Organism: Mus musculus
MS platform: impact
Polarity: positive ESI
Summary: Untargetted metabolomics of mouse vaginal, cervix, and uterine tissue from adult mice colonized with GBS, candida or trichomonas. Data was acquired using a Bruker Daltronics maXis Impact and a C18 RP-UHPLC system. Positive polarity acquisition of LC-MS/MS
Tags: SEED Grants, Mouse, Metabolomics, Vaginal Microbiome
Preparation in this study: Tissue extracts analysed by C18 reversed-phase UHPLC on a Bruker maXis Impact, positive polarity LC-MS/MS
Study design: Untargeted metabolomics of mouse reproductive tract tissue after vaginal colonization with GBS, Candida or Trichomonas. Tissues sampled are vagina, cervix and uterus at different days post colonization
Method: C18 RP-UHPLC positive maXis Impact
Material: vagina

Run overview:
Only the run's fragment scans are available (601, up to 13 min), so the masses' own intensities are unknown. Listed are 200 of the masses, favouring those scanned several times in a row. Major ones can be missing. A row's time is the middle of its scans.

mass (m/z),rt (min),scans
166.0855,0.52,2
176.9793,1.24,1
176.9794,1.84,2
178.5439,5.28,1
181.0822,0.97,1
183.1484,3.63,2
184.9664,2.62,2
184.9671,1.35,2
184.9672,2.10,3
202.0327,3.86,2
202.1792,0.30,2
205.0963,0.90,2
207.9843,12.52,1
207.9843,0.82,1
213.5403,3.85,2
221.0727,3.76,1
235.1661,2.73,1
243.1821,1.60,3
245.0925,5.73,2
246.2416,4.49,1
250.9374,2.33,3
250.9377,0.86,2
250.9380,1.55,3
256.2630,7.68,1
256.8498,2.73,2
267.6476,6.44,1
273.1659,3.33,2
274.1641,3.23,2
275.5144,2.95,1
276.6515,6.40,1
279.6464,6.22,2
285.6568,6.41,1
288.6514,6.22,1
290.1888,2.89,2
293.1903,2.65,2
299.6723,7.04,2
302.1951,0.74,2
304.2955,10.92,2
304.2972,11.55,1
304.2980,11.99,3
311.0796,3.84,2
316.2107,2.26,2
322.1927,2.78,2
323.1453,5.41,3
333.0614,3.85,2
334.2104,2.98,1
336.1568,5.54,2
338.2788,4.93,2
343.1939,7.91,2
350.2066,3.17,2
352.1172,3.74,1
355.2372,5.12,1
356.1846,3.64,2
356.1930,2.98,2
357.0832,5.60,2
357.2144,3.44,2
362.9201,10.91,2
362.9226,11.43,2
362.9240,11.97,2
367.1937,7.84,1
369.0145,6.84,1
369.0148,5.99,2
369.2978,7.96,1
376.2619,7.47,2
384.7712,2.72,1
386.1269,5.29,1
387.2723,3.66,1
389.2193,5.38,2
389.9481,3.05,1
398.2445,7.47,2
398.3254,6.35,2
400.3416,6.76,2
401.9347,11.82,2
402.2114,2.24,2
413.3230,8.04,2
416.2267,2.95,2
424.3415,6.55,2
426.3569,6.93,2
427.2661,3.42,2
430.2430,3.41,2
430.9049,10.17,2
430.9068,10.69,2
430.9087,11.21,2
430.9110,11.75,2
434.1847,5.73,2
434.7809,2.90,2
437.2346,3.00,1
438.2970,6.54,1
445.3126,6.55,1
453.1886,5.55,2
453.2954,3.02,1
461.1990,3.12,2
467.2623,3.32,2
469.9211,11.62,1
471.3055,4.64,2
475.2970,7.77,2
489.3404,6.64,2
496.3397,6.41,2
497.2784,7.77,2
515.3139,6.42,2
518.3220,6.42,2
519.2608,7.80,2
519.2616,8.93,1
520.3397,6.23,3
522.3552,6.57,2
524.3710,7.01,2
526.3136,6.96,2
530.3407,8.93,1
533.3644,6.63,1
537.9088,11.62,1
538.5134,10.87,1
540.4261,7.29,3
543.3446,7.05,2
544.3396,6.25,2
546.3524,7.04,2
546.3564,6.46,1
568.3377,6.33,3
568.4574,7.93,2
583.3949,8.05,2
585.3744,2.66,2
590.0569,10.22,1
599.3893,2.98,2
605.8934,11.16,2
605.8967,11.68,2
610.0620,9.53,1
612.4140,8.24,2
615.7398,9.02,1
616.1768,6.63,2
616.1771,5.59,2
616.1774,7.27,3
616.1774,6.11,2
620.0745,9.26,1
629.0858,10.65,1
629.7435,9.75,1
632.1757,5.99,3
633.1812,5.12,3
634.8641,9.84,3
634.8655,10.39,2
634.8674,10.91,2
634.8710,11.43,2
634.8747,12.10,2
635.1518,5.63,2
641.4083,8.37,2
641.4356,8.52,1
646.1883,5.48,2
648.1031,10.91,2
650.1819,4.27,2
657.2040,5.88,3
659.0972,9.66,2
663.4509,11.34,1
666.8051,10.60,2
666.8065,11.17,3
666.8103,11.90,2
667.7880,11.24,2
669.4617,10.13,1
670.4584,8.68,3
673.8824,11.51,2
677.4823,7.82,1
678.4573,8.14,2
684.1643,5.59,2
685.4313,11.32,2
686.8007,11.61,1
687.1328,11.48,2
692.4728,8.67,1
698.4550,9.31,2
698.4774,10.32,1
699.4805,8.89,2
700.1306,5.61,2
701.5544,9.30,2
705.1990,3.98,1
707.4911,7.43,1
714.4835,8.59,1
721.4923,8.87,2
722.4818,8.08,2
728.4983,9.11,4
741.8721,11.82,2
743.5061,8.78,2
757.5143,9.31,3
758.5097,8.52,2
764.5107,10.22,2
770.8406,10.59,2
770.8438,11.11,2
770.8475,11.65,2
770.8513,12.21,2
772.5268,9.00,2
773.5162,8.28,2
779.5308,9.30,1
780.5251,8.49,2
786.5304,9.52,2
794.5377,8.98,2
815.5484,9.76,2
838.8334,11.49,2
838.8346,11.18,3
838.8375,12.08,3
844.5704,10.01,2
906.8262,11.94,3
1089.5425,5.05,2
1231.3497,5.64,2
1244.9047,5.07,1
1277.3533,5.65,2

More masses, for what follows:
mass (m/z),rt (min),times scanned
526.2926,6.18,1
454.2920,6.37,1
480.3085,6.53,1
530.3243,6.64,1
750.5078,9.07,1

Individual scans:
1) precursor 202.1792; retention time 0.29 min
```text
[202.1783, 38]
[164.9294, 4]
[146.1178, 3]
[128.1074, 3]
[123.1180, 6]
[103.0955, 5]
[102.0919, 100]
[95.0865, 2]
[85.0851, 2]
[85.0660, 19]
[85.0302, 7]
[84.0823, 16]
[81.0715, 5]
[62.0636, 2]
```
Putatively 4-Hydroxy-1-(2-hydroxyethyl)-2,2,6,6-tetramethylpiperidine (C11H23NO2, [M+H]+): CC1(C)CC(O)CC(C)(C)N1CCO.
Peaks: 202.1783: C11H24NO2+ (precursor); 146.1178: C7H16NO2+; 128.1074: C7H14NO+; 123.1180: C9H15+; 102.0919: C5H12NO+; 95.0865: C7H11+; 85.0660: C5H9O+

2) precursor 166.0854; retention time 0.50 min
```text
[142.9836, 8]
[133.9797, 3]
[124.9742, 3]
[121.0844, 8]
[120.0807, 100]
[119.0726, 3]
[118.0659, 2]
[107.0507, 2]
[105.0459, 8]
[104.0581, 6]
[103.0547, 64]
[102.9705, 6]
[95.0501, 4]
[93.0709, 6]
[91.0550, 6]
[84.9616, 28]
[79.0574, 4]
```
Phenylalanine, NC(Cc1ccccc1)C(=O)O; C9H11NO2, [M+H]+. No standard was run. Estimated probability 0.92. Likely class: Carboxylic acids and derivatives.
Peaks: 120.0807: C8H10N+ phenylalanine immonium; 103.0547: C8H7+; 95.0501: C6H7O+; 93.0709: C7H9+ from *Cc1ccccc1; 91.0550: C7H7+ benzyl/tropylium
Chance of each structure for C9H11NO2 [M+H]+: Phenylalanine, NC(Cc1ccccc1)C(=O)O 0.92; something else 0.08

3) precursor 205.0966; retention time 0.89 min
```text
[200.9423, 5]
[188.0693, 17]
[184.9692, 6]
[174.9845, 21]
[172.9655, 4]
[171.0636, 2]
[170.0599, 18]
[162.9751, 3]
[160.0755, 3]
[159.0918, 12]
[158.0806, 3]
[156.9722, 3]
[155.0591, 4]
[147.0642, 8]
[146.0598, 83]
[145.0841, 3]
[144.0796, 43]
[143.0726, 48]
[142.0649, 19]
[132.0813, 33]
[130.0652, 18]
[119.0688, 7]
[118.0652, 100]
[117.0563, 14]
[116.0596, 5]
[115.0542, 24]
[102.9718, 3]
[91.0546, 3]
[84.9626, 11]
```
C11H12N2O2, seen as [M+H]+. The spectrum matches Tryptophan, NC(Cc1c[nH]c2ccccc12)C(=O)O (MSI level 2). Compound class: Organoheterocyclic compounds / Indoles and derivatives.
Peaks: 188.0693: C11H10NO2+; 170.0599: C11H8NO+; 159.0918: C10H11N2+ tryptophan immonium; 146.0598: C9H8NO+; 144.0796: C10H10N+; 142.0649: C10H8N+; 132.0813: C9H10N+ from *Cc1c[nH]c2ccccc12; 130.0652: C9H8N+ indolylmethyl (quinolinium); 118.0652: C8H8N+ from *c1c[nH]c2ccccc12; 115.0542: C9H7+; 91.0546: C7H7+

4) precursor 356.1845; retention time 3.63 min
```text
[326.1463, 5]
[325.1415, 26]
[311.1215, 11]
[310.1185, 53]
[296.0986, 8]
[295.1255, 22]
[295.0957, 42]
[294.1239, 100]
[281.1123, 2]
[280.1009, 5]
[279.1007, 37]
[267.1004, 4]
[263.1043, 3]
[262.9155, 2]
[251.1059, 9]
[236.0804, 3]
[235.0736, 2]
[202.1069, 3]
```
[M+H]+ of Glaucine (C21H25NO4); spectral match. COc1cc2c(cc1OC)-c1c(OC)c(OC)cc3c1C(C2)N(C)CC3. Belongs to Alkaloids and derivatives / Aporphines.
Peaks: 325.1415: C20H21O4+; 279.1007: C18H15O3+; 251.1059: C17H15O2+

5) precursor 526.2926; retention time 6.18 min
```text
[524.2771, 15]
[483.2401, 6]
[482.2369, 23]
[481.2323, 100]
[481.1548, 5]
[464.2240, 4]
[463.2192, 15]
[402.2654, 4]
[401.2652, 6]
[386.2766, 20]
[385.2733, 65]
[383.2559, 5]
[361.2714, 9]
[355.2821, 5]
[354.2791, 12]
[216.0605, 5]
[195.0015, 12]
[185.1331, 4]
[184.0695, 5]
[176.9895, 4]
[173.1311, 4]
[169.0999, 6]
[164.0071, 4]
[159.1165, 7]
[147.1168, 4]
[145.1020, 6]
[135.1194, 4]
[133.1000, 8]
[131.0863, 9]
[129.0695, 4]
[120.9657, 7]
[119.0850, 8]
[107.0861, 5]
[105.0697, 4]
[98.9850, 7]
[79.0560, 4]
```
[M+H]+ of LPE 22:6, C27H44NO7P (rule-based lipid annotation).
Peaks: 481.2323: C25H38O7P+; 385.2733: C25H37O3+; 361.2714: C23H37O3+; 173.1311: C13H17+; 159.1165: C12H15+; 145.1020: C11H13+; 133.1000: C10H13+; 131.0863: C10H11+; 119.0850: C9H11+; 107.0861: C8H11+; 98.9850: H4O4P+

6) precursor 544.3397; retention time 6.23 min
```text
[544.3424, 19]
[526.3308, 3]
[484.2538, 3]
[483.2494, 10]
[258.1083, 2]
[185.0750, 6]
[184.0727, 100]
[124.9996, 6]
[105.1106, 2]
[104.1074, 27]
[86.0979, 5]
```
[M+H]+ of LPC 20:4, C28H50NO7P (rule-based lipid annotation).
Peaks: 544.3424: C28H51NO7P+ (precursor); 184.0727: C5H15NO4P+; 124.9996: C2H6O4P+; 104.1074: C5H14NO+

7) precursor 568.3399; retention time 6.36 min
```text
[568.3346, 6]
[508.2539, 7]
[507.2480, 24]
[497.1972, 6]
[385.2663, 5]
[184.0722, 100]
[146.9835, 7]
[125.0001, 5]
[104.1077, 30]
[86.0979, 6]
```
Probably LPC 22:6, C30H50NO7P, as [M+H]+. Estimated probability 0.84.
Peaks: 568.3346: C30H51NO7P+ (precursor); 184.0722: C5H15NO4P+; 146.9835: C4H4O4P+; 125.0001: C2H6O4P+; 104.1077: C5H14NO+

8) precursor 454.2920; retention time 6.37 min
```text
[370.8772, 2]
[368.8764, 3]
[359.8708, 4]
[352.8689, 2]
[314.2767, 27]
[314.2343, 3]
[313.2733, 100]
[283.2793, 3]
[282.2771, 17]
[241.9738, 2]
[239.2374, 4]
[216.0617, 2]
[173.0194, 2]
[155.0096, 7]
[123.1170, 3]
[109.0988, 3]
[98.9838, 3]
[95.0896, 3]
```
LPE 16:0, C21H44NO7P, [M+H]+; lysophosphatidylethanolamine by its class-specific fragments.
Peaks: 313.2733: C19H37O3+; 282.2771: C18H36NO+; 155.0096: C3H8O5P+

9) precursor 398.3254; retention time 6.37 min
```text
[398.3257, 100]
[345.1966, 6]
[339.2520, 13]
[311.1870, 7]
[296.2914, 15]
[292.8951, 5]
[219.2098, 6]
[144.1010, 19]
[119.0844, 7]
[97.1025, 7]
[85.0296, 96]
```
Lipid: CAR 16:1 (C23H43NO4, [M+H]+).
Peaks: 398.3257: C23H44NO4+ (precursor); 339.2520: C20H35O4+; 219.2098: C16H27+; 144.1010: C7H14NO2+; 119.0844: C9H11+; 97.1025: C7H13+; 85.0296: C4H5O2+

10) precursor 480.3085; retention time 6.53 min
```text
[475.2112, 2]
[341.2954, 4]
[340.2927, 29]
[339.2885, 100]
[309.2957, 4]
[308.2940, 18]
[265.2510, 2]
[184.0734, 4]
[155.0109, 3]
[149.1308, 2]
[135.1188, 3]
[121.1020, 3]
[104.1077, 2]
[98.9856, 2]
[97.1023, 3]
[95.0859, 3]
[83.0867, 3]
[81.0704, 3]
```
LPE 18:1, C23H46NO7P, [M+H]+; lysophosphatidylethanolamine by its class-specific fragments.
Peaks: 339.2885: C21H39O3+; 308.2940: C20H38NO+

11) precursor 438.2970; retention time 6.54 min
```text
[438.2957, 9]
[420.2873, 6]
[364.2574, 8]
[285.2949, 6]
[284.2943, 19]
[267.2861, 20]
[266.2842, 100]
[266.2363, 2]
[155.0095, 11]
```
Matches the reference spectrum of LPE O-16:1: C21H44NO6P, ion [M+H]+. Double-bond position and branching are not determined. Belongs to ether lysophosphatidylethanolamine.
Peaks: 438.2957: C21H45NO6P+ (precursor); 420.2873: C21H43NO5P+; 284.2943: C18H38NO+; 266.2842: C18H36N+; 155.0095: C3H8O5P+

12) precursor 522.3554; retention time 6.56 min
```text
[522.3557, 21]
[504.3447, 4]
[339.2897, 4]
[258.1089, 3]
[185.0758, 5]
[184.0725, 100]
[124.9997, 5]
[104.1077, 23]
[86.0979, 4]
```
Level 3: LPC 18:1 | C26H52NO7P | [M+H]+.
Peaks: 522.3557: C26H53NO7P+ (precursor); 339.2897: C21H39O3+; 184.0725: C5H15NO4P+; 124.9997: C2H6O4P+; 104.1077: C5H14NO+

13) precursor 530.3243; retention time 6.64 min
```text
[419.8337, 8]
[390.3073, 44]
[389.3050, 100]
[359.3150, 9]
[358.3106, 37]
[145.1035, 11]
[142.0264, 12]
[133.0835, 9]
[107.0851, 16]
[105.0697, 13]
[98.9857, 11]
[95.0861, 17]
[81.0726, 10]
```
Lipid: LPE 22:4 (C27H48NO7P, [M+H]+).
Peaks: 389.3050: C25H41O3+; 358.3106: C24H40NO+; 142.0264: C2H9NO4P+; 107.0851: C8H11+; 105.0697: C8H9+; 95.0861: C7H11+

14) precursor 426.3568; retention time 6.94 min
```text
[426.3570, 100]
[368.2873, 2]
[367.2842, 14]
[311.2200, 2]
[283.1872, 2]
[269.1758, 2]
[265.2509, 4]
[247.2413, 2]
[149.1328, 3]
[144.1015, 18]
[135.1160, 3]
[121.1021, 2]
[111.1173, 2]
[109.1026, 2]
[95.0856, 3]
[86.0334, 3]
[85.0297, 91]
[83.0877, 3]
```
Lipid CAR 18:1 (C25H47NO4, [M+H]+), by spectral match. (acylcarnitine).
Peaks: 426.3570: C25H48NO4+ (precursor); 367.2842: C22H39O4+; 311.2200: C18H31O4+; 269.1758: C15H25O4+; 265.2509: C18H33O+; 247.2413: C18H31+; 144.1015: C7H14NO2+; 135.1160: C10H15+; 95.0856: C7H11+; 85.0297: C4H5O2+

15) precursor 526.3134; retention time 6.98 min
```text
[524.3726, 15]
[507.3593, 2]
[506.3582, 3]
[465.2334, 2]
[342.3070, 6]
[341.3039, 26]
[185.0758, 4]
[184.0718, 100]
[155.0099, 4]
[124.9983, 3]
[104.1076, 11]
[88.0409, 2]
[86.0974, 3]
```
Probably LPS 18:0, C24H48NO9P, as [M+H]+. Estimated probability 0.78.
Peaks: 341.3039: C21H41O3+; 184.0718: C5H15NO4P+; 104.1076: C5H14NO+

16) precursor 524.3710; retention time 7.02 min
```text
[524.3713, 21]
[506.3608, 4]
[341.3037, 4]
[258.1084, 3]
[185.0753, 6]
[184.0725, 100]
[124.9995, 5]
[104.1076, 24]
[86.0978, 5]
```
Fragments are those of a lysophosphatidylcholine. Mass fits LPC 18:0, C26H54NO7P, as [M+H]+.
Peaks: 524.3713: C26H55NO7P+ (precursor); 341.3037: C21H41O3+; 184.0725: C5H15NO4P+; 124.9995: C2H6O4P+; 104.1076: C5H14NO+

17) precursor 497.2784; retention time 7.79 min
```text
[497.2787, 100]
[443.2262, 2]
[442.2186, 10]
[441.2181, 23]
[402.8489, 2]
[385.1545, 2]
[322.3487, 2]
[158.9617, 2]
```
[M+H]+ of C24H40N4O5S; best candidate, uncertain: Cc1c(C)c(S(=O)(=O)NC(N)=NCCCC(N)C(=O)OC(C)(C)C)c(C)c2c1OC(C)(C)CC2. This scan alone may not settle the call. Estimated probability 0.53.
Peaks: 497.2787: C24H41N4O5S+ (precursor); 441.2181: C20H33N4O5S+; 385.1545: C16H25N4O5S+
Chance of each structure for C24H40N4O5S [M+H]+: Cc1c(C)c(S(=O)(=O)NC(N)=NCCCC(N)C(=O)OC(C)(C)C)c(C)c2c1OC(C)(C)CC2 0.53; something else 0.47

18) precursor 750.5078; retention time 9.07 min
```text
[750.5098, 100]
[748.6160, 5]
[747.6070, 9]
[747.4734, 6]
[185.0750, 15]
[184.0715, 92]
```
[M+H]+ of PC 34:6, C42H72NO8P (rule-based lipid annotation).

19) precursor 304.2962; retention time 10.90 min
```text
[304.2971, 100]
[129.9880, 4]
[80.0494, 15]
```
Cetylpyridinium, CCCCCCCCCCCCCCCC[n+]1ccccc1 or a close isomer (C21H38N, [M]+). Estimated probability 0.91. Likely class: Pyridines and derivatives.
Peaks: 304.2971: C21H38N+ (precursor); 80.0494: C5H6N+

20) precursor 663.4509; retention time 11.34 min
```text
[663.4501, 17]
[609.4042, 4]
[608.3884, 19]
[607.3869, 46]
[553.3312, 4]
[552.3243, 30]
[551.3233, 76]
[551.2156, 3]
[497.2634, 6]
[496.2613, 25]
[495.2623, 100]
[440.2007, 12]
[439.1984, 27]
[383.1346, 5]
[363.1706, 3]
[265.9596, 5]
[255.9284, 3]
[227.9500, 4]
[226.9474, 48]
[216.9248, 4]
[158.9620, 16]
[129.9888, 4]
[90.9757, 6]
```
[M+H]+ of C42H63O4P; best candidate, uncertain: Tris(2,4-di-tert-butylphenyl)phosphate, CC(C)(C)c1ccc(OP(=O)(Oc2ccc(C(C)(C)C)cc2C(C)(C)C)Oc2ccc(C(C)(C)C)cc2C(C)(C)C)c(C(C)(C)C)c1.

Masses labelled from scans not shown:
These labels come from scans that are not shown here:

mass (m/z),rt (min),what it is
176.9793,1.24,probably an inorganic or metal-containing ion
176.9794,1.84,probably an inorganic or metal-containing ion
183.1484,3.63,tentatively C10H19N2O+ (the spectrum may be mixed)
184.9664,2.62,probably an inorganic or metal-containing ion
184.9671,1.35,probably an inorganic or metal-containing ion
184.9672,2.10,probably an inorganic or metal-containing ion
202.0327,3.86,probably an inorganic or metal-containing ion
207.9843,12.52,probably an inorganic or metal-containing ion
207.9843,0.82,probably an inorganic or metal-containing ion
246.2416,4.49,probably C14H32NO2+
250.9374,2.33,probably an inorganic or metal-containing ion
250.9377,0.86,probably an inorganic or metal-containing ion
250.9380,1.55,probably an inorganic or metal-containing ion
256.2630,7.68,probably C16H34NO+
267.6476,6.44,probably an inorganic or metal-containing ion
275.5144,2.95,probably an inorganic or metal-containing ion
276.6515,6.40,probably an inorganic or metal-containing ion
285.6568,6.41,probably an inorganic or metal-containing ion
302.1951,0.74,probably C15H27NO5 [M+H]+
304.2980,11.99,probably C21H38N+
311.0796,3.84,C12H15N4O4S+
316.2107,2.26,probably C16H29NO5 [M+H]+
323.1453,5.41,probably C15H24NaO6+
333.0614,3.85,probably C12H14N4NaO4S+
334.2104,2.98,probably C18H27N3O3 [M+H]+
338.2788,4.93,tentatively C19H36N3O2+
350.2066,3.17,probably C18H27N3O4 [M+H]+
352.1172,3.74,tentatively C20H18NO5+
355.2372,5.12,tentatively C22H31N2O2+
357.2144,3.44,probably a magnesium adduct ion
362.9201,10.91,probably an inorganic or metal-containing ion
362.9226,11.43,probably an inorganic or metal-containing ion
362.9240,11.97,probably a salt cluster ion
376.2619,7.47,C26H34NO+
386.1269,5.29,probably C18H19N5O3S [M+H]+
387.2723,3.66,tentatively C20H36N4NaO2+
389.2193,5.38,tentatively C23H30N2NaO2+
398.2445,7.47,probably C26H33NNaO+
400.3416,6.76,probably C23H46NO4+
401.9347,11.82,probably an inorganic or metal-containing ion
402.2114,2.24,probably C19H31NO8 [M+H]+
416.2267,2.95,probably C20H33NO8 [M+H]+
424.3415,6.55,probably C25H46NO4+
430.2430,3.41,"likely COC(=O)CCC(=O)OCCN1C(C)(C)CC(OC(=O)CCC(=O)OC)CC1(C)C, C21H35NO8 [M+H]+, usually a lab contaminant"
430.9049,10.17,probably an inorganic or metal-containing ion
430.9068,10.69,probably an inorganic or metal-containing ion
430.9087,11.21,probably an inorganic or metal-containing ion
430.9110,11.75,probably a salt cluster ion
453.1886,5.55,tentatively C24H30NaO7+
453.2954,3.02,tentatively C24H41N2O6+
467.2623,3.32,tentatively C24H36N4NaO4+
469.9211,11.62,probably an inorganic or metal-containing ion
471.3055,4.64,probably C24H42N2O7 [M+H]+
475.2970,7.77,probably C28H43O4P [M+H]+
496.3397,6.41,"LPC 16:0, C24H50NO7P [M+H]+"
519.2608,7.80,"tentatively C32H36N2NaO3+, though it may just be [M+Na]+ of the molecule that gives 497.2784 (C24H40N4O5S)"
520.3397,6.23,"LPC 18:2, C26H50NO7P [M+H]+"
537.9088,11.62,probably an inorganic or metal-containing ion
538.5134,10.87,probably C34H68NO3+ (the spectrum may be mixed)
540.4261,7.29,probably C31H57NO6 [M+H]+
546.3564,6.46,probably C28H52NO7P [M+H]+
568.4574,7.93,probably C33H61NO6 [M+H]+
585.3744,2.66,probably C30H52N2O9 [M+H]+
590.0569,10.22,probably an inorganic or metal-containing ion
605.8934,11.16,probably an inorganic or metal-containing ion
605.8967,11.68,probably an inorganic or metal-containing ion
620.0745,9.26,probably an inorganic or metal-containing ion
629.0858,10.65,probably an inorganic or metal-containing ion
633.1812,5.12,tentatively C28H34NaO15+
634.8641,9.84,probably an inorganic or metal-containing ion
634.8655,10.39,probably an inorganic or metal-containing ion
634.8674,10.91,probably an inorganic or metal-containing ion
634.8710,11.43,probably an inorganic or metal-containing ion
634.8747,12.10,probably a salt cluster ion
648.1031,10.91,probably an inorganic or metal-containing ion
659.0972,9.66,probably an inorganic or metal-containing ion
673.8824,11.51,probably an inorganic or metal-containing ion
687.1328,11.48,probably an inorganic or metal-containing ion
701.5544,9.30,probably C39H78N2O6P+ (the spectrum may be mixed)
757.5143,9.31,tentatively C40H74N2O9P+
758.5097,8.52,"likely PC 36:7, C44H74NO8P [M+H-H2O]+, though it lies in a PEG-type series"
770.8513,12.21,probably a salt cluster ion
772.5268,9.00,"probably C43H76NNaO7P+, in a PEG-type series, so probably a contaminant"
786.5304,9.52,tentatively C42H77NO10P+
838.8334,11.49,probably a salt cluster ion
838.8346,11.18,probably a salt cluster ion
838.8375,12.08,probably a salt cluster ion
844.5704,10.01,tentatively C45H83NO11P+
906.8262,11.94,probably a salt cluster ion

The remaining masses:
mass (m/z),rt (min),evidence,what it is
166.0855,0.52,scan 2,"Phenylalanine, C9H11NO2 [M+H]+"
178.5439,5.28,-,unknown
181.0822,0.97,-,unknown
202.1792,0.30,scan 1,"putatively 4-Hydroxy-1-(2-hydroxyethyl)-2,2,6,6-tetramethylpiperidine, C11H23NO2 [M+H]+, usually a lab contaminant"
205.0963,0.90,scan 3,"putatively Tryptophan, C11H12N2O2 [M+H]+"
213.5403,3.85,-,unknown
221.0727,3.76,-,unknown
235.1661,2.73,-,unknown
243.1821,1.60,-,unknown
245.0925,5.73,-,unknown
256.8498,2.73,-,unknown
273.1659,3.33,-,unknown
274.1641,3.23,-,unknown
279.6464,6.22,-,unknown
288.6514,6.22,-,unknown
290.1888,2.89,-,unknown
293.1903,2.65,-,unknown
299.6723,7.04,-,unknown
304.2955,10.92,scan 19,"Cetylpyridinium or an isomer, C21H38N [M]+, usually a lab contaminant"
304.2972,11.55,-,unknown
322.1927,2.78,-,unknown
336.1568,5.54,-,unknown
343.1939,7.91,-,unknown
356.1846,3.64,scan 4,"putatively Glaucine, C21H25NO4 [M+H]+"
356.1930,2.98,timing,probably [M+Na]+ of the molecule that gives 334.2104 (C18H27N3O3)
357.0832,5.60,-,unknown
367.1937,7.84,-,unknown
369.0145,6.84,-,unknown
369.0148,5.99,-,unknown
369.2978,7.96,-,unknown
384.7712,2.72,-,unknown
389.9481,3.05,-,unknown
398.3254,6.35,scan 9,"CAR 16:1, C23H43NO4 [M+H]+"
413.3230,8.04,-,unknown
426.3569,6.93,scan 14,"putatively CAR 18:1, C25H47NO4 [M+H]+"
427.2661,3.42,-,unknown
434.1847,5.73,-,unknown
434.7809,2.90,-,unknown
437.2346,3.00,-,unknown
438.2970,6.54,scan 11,"putatively LPE O-16:1, C21H44NO6P [M+H]+"
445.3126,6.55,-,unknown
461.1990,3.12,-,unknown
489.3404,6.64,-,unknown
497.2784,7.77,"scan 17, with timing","tentatively Cc1c(C)c(S(=O)(=O)NC(N)=NCCCC(N)C(=O)OC(C)(C)C)c(C)c2c1OC(C)(C)CC2, C24H40N4O5S [M+H]+, though it may just be [M+Na]+ of the molecule that gives 475.2970 (C28H43O4P)"
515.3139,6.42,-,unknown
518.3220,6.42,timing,probably [M+Na]+ of the molecule that gives 496.3397 (LPC 16:0)
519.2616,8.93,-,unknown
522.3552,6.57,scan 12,"LPC 18:1, C26H52NO7P [M+H]+"
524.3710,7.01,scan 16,"LPC 18:0, C26H54NO7P [M+H]+"
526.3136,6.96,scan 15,"likely LPS 18:0, C24H48NO9P [M+H]+"
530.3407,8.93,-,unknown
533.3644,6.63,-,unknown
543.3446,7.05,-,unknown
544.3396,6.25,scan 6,"LPC 20:4, C28H50NO7P [M+H]+"
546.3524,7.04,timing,probably [M+Na]+ of the molecule that gives 524.3710 (LPC 18:0)
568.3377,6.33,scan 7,"likely LPC 22:6, C30H50NO7P [M+H]+"
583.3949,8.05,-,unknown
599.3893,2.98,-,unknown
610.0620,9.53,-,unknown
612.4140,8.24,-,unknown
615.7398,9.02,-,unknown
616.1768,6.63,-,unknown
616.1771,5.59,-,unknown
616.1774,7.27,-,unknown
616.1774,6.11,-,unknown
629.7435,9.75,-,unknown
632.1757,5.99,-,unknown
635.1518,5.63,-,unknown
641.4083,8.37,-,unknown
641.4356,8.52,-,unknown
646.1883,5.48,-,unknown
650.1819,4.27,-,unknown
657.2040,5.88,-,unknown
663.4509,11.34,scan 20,"tentatively Tris(2,4-di-tert-butylphenyl)phosphate, C42H63O4P [M+H]+, usually a lab contaminant"
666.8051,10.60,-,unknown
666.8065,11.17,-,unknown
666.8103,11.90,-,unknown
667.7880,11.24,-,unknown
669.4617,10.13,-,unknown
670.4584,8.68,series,"probably an ethoxylated polymer, in a series 44.026 Da apart in neutral mass"
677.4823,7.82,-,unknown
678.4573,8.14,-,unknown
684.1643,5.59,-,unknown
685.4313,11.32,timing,"probably [M+Na]+ of the molecule that gives 663.4509 (tentatively Tris(2,4-di-tert-butylphenyl)phosphate), usually a lab contaminant"
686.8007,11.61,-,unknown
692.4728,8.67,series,"probably an ethoxylated polymer, in a series 44.026 Da apart in neutral mass"
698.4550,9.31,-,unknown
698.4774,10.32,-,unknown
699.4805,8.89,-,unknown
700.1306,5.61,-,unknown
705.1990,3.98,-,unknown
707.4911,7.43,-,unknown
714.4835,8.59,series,"probably an ethoxylated polymer, in a series 44.026 Da apart in neutral mass"
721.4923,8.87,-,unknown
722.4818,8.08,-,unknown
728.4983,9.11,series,"probably an ethoxylated polymer, in a series 44.026 Da apart in neutral mass"
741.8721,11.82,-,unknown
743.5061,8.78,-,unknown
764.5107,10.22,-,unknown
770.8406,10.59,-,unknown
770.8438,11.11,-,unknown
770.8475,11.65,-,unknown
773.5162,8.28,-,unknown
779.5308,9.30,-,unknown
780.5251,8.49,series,"probably an ethoxylated polymer, in a series 44.026 Da apart in neutral mass"
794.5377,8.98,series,"probably an ethoxylated polymer, in a series 44.026 Da apart in neutral mass"
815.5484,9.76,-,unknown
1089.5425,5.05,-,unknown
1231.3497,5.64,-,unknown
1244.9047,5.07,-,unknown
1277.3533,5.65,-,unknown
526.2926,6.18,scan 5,"LPE 22:6, C27H44NO7P [M+H]+"
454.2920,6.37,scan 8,"LPE 16:0, C21H44NO7P [M+H]+"
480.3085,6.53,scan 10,"LPE 18:1, C23H46NO7P [M+H]+"
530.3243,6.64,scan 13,"LPE 22:4, C27H48NO7P [M+H]+"
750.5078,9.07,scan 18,"PC 34:6, C42H72NO8P [M+H]+, though it lies in a PEG-type series"

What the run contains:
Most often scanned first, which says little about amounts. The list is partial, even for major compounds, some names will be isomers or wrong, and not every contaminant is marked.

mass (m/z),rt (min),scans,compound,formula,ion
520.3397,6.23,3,LPC 18:2,C26H50NO7P,[M+H]+
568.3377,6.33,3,likely LPC 22:6,C30H50NO7P,[M+H]+
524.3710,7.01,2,LPC 18:0,C26H54NO7P,[M+H]+
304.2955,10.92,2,"Cetylpyridinium or an isomer, usually a lab contaminant",C21H38N,[M]+
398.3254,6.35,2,CAR 16:1,C23H43NO4,[M+H]+
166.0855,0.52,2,Phenylalanine,C9H11NO2,[M+H]+
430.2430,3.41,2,"likely COC(=O)CCC(=O)OCCN1C(C)(C)CC(OC(=O)CCC(=O)OC)CC1(C)C, usually a lab contaminant",C21H35NO8,[M+H]+
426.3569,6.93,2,putatively CAR 18:1,C25H47NO4,[M+H]+
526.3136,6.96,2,likely LPS 18:0,C24H48NO9P,[M+H]+
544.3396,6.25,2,LPC 20:4,C28H50NO7P,[M+H]+
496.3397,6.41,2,LPC 16:0,C24H50NO7P,[M+H]+
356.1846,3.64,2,putatively Glaucine,C21H25NO4,[M+H]+
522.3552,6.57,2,LPC 18:1,C26H52NO7P,[M+H]+
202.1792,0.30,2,"putatively 4-Hydroxy-1-(2-hydroxyethyl)-2,2,6,6-tetramethylpiperidine, usually a lab contaminant",C11H23NO2,[M+H]+
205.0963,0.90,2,putatively Tryptophan,C11H12N2O2,[M+H]+
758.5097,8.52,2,likely PC 36:7,C44H74NO8P,[M+H-H2O]+
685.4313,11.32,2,"tentatively Tris(2,4-di-tert-butylphenyl)phosphate, usually a lab contaminant",C42H63O4P,probably [M+Na]+
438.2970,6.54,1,putatively LPE O-16:1,C21H44NO6P,[M+H]+
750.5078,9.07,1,PC 34:6,C42H72NO8P,[M+H]+
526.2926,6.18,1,LPE 22:6,C27H44NO7P,[M+H]+
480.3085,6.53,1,LPE 18:1,C23H46NO7P,[M+H]+
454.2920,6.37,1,LPE 16:0,C21H44NO7P,[M+H]+
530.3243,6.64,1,LPE 22:4,C27H48NO7P,[M+H]+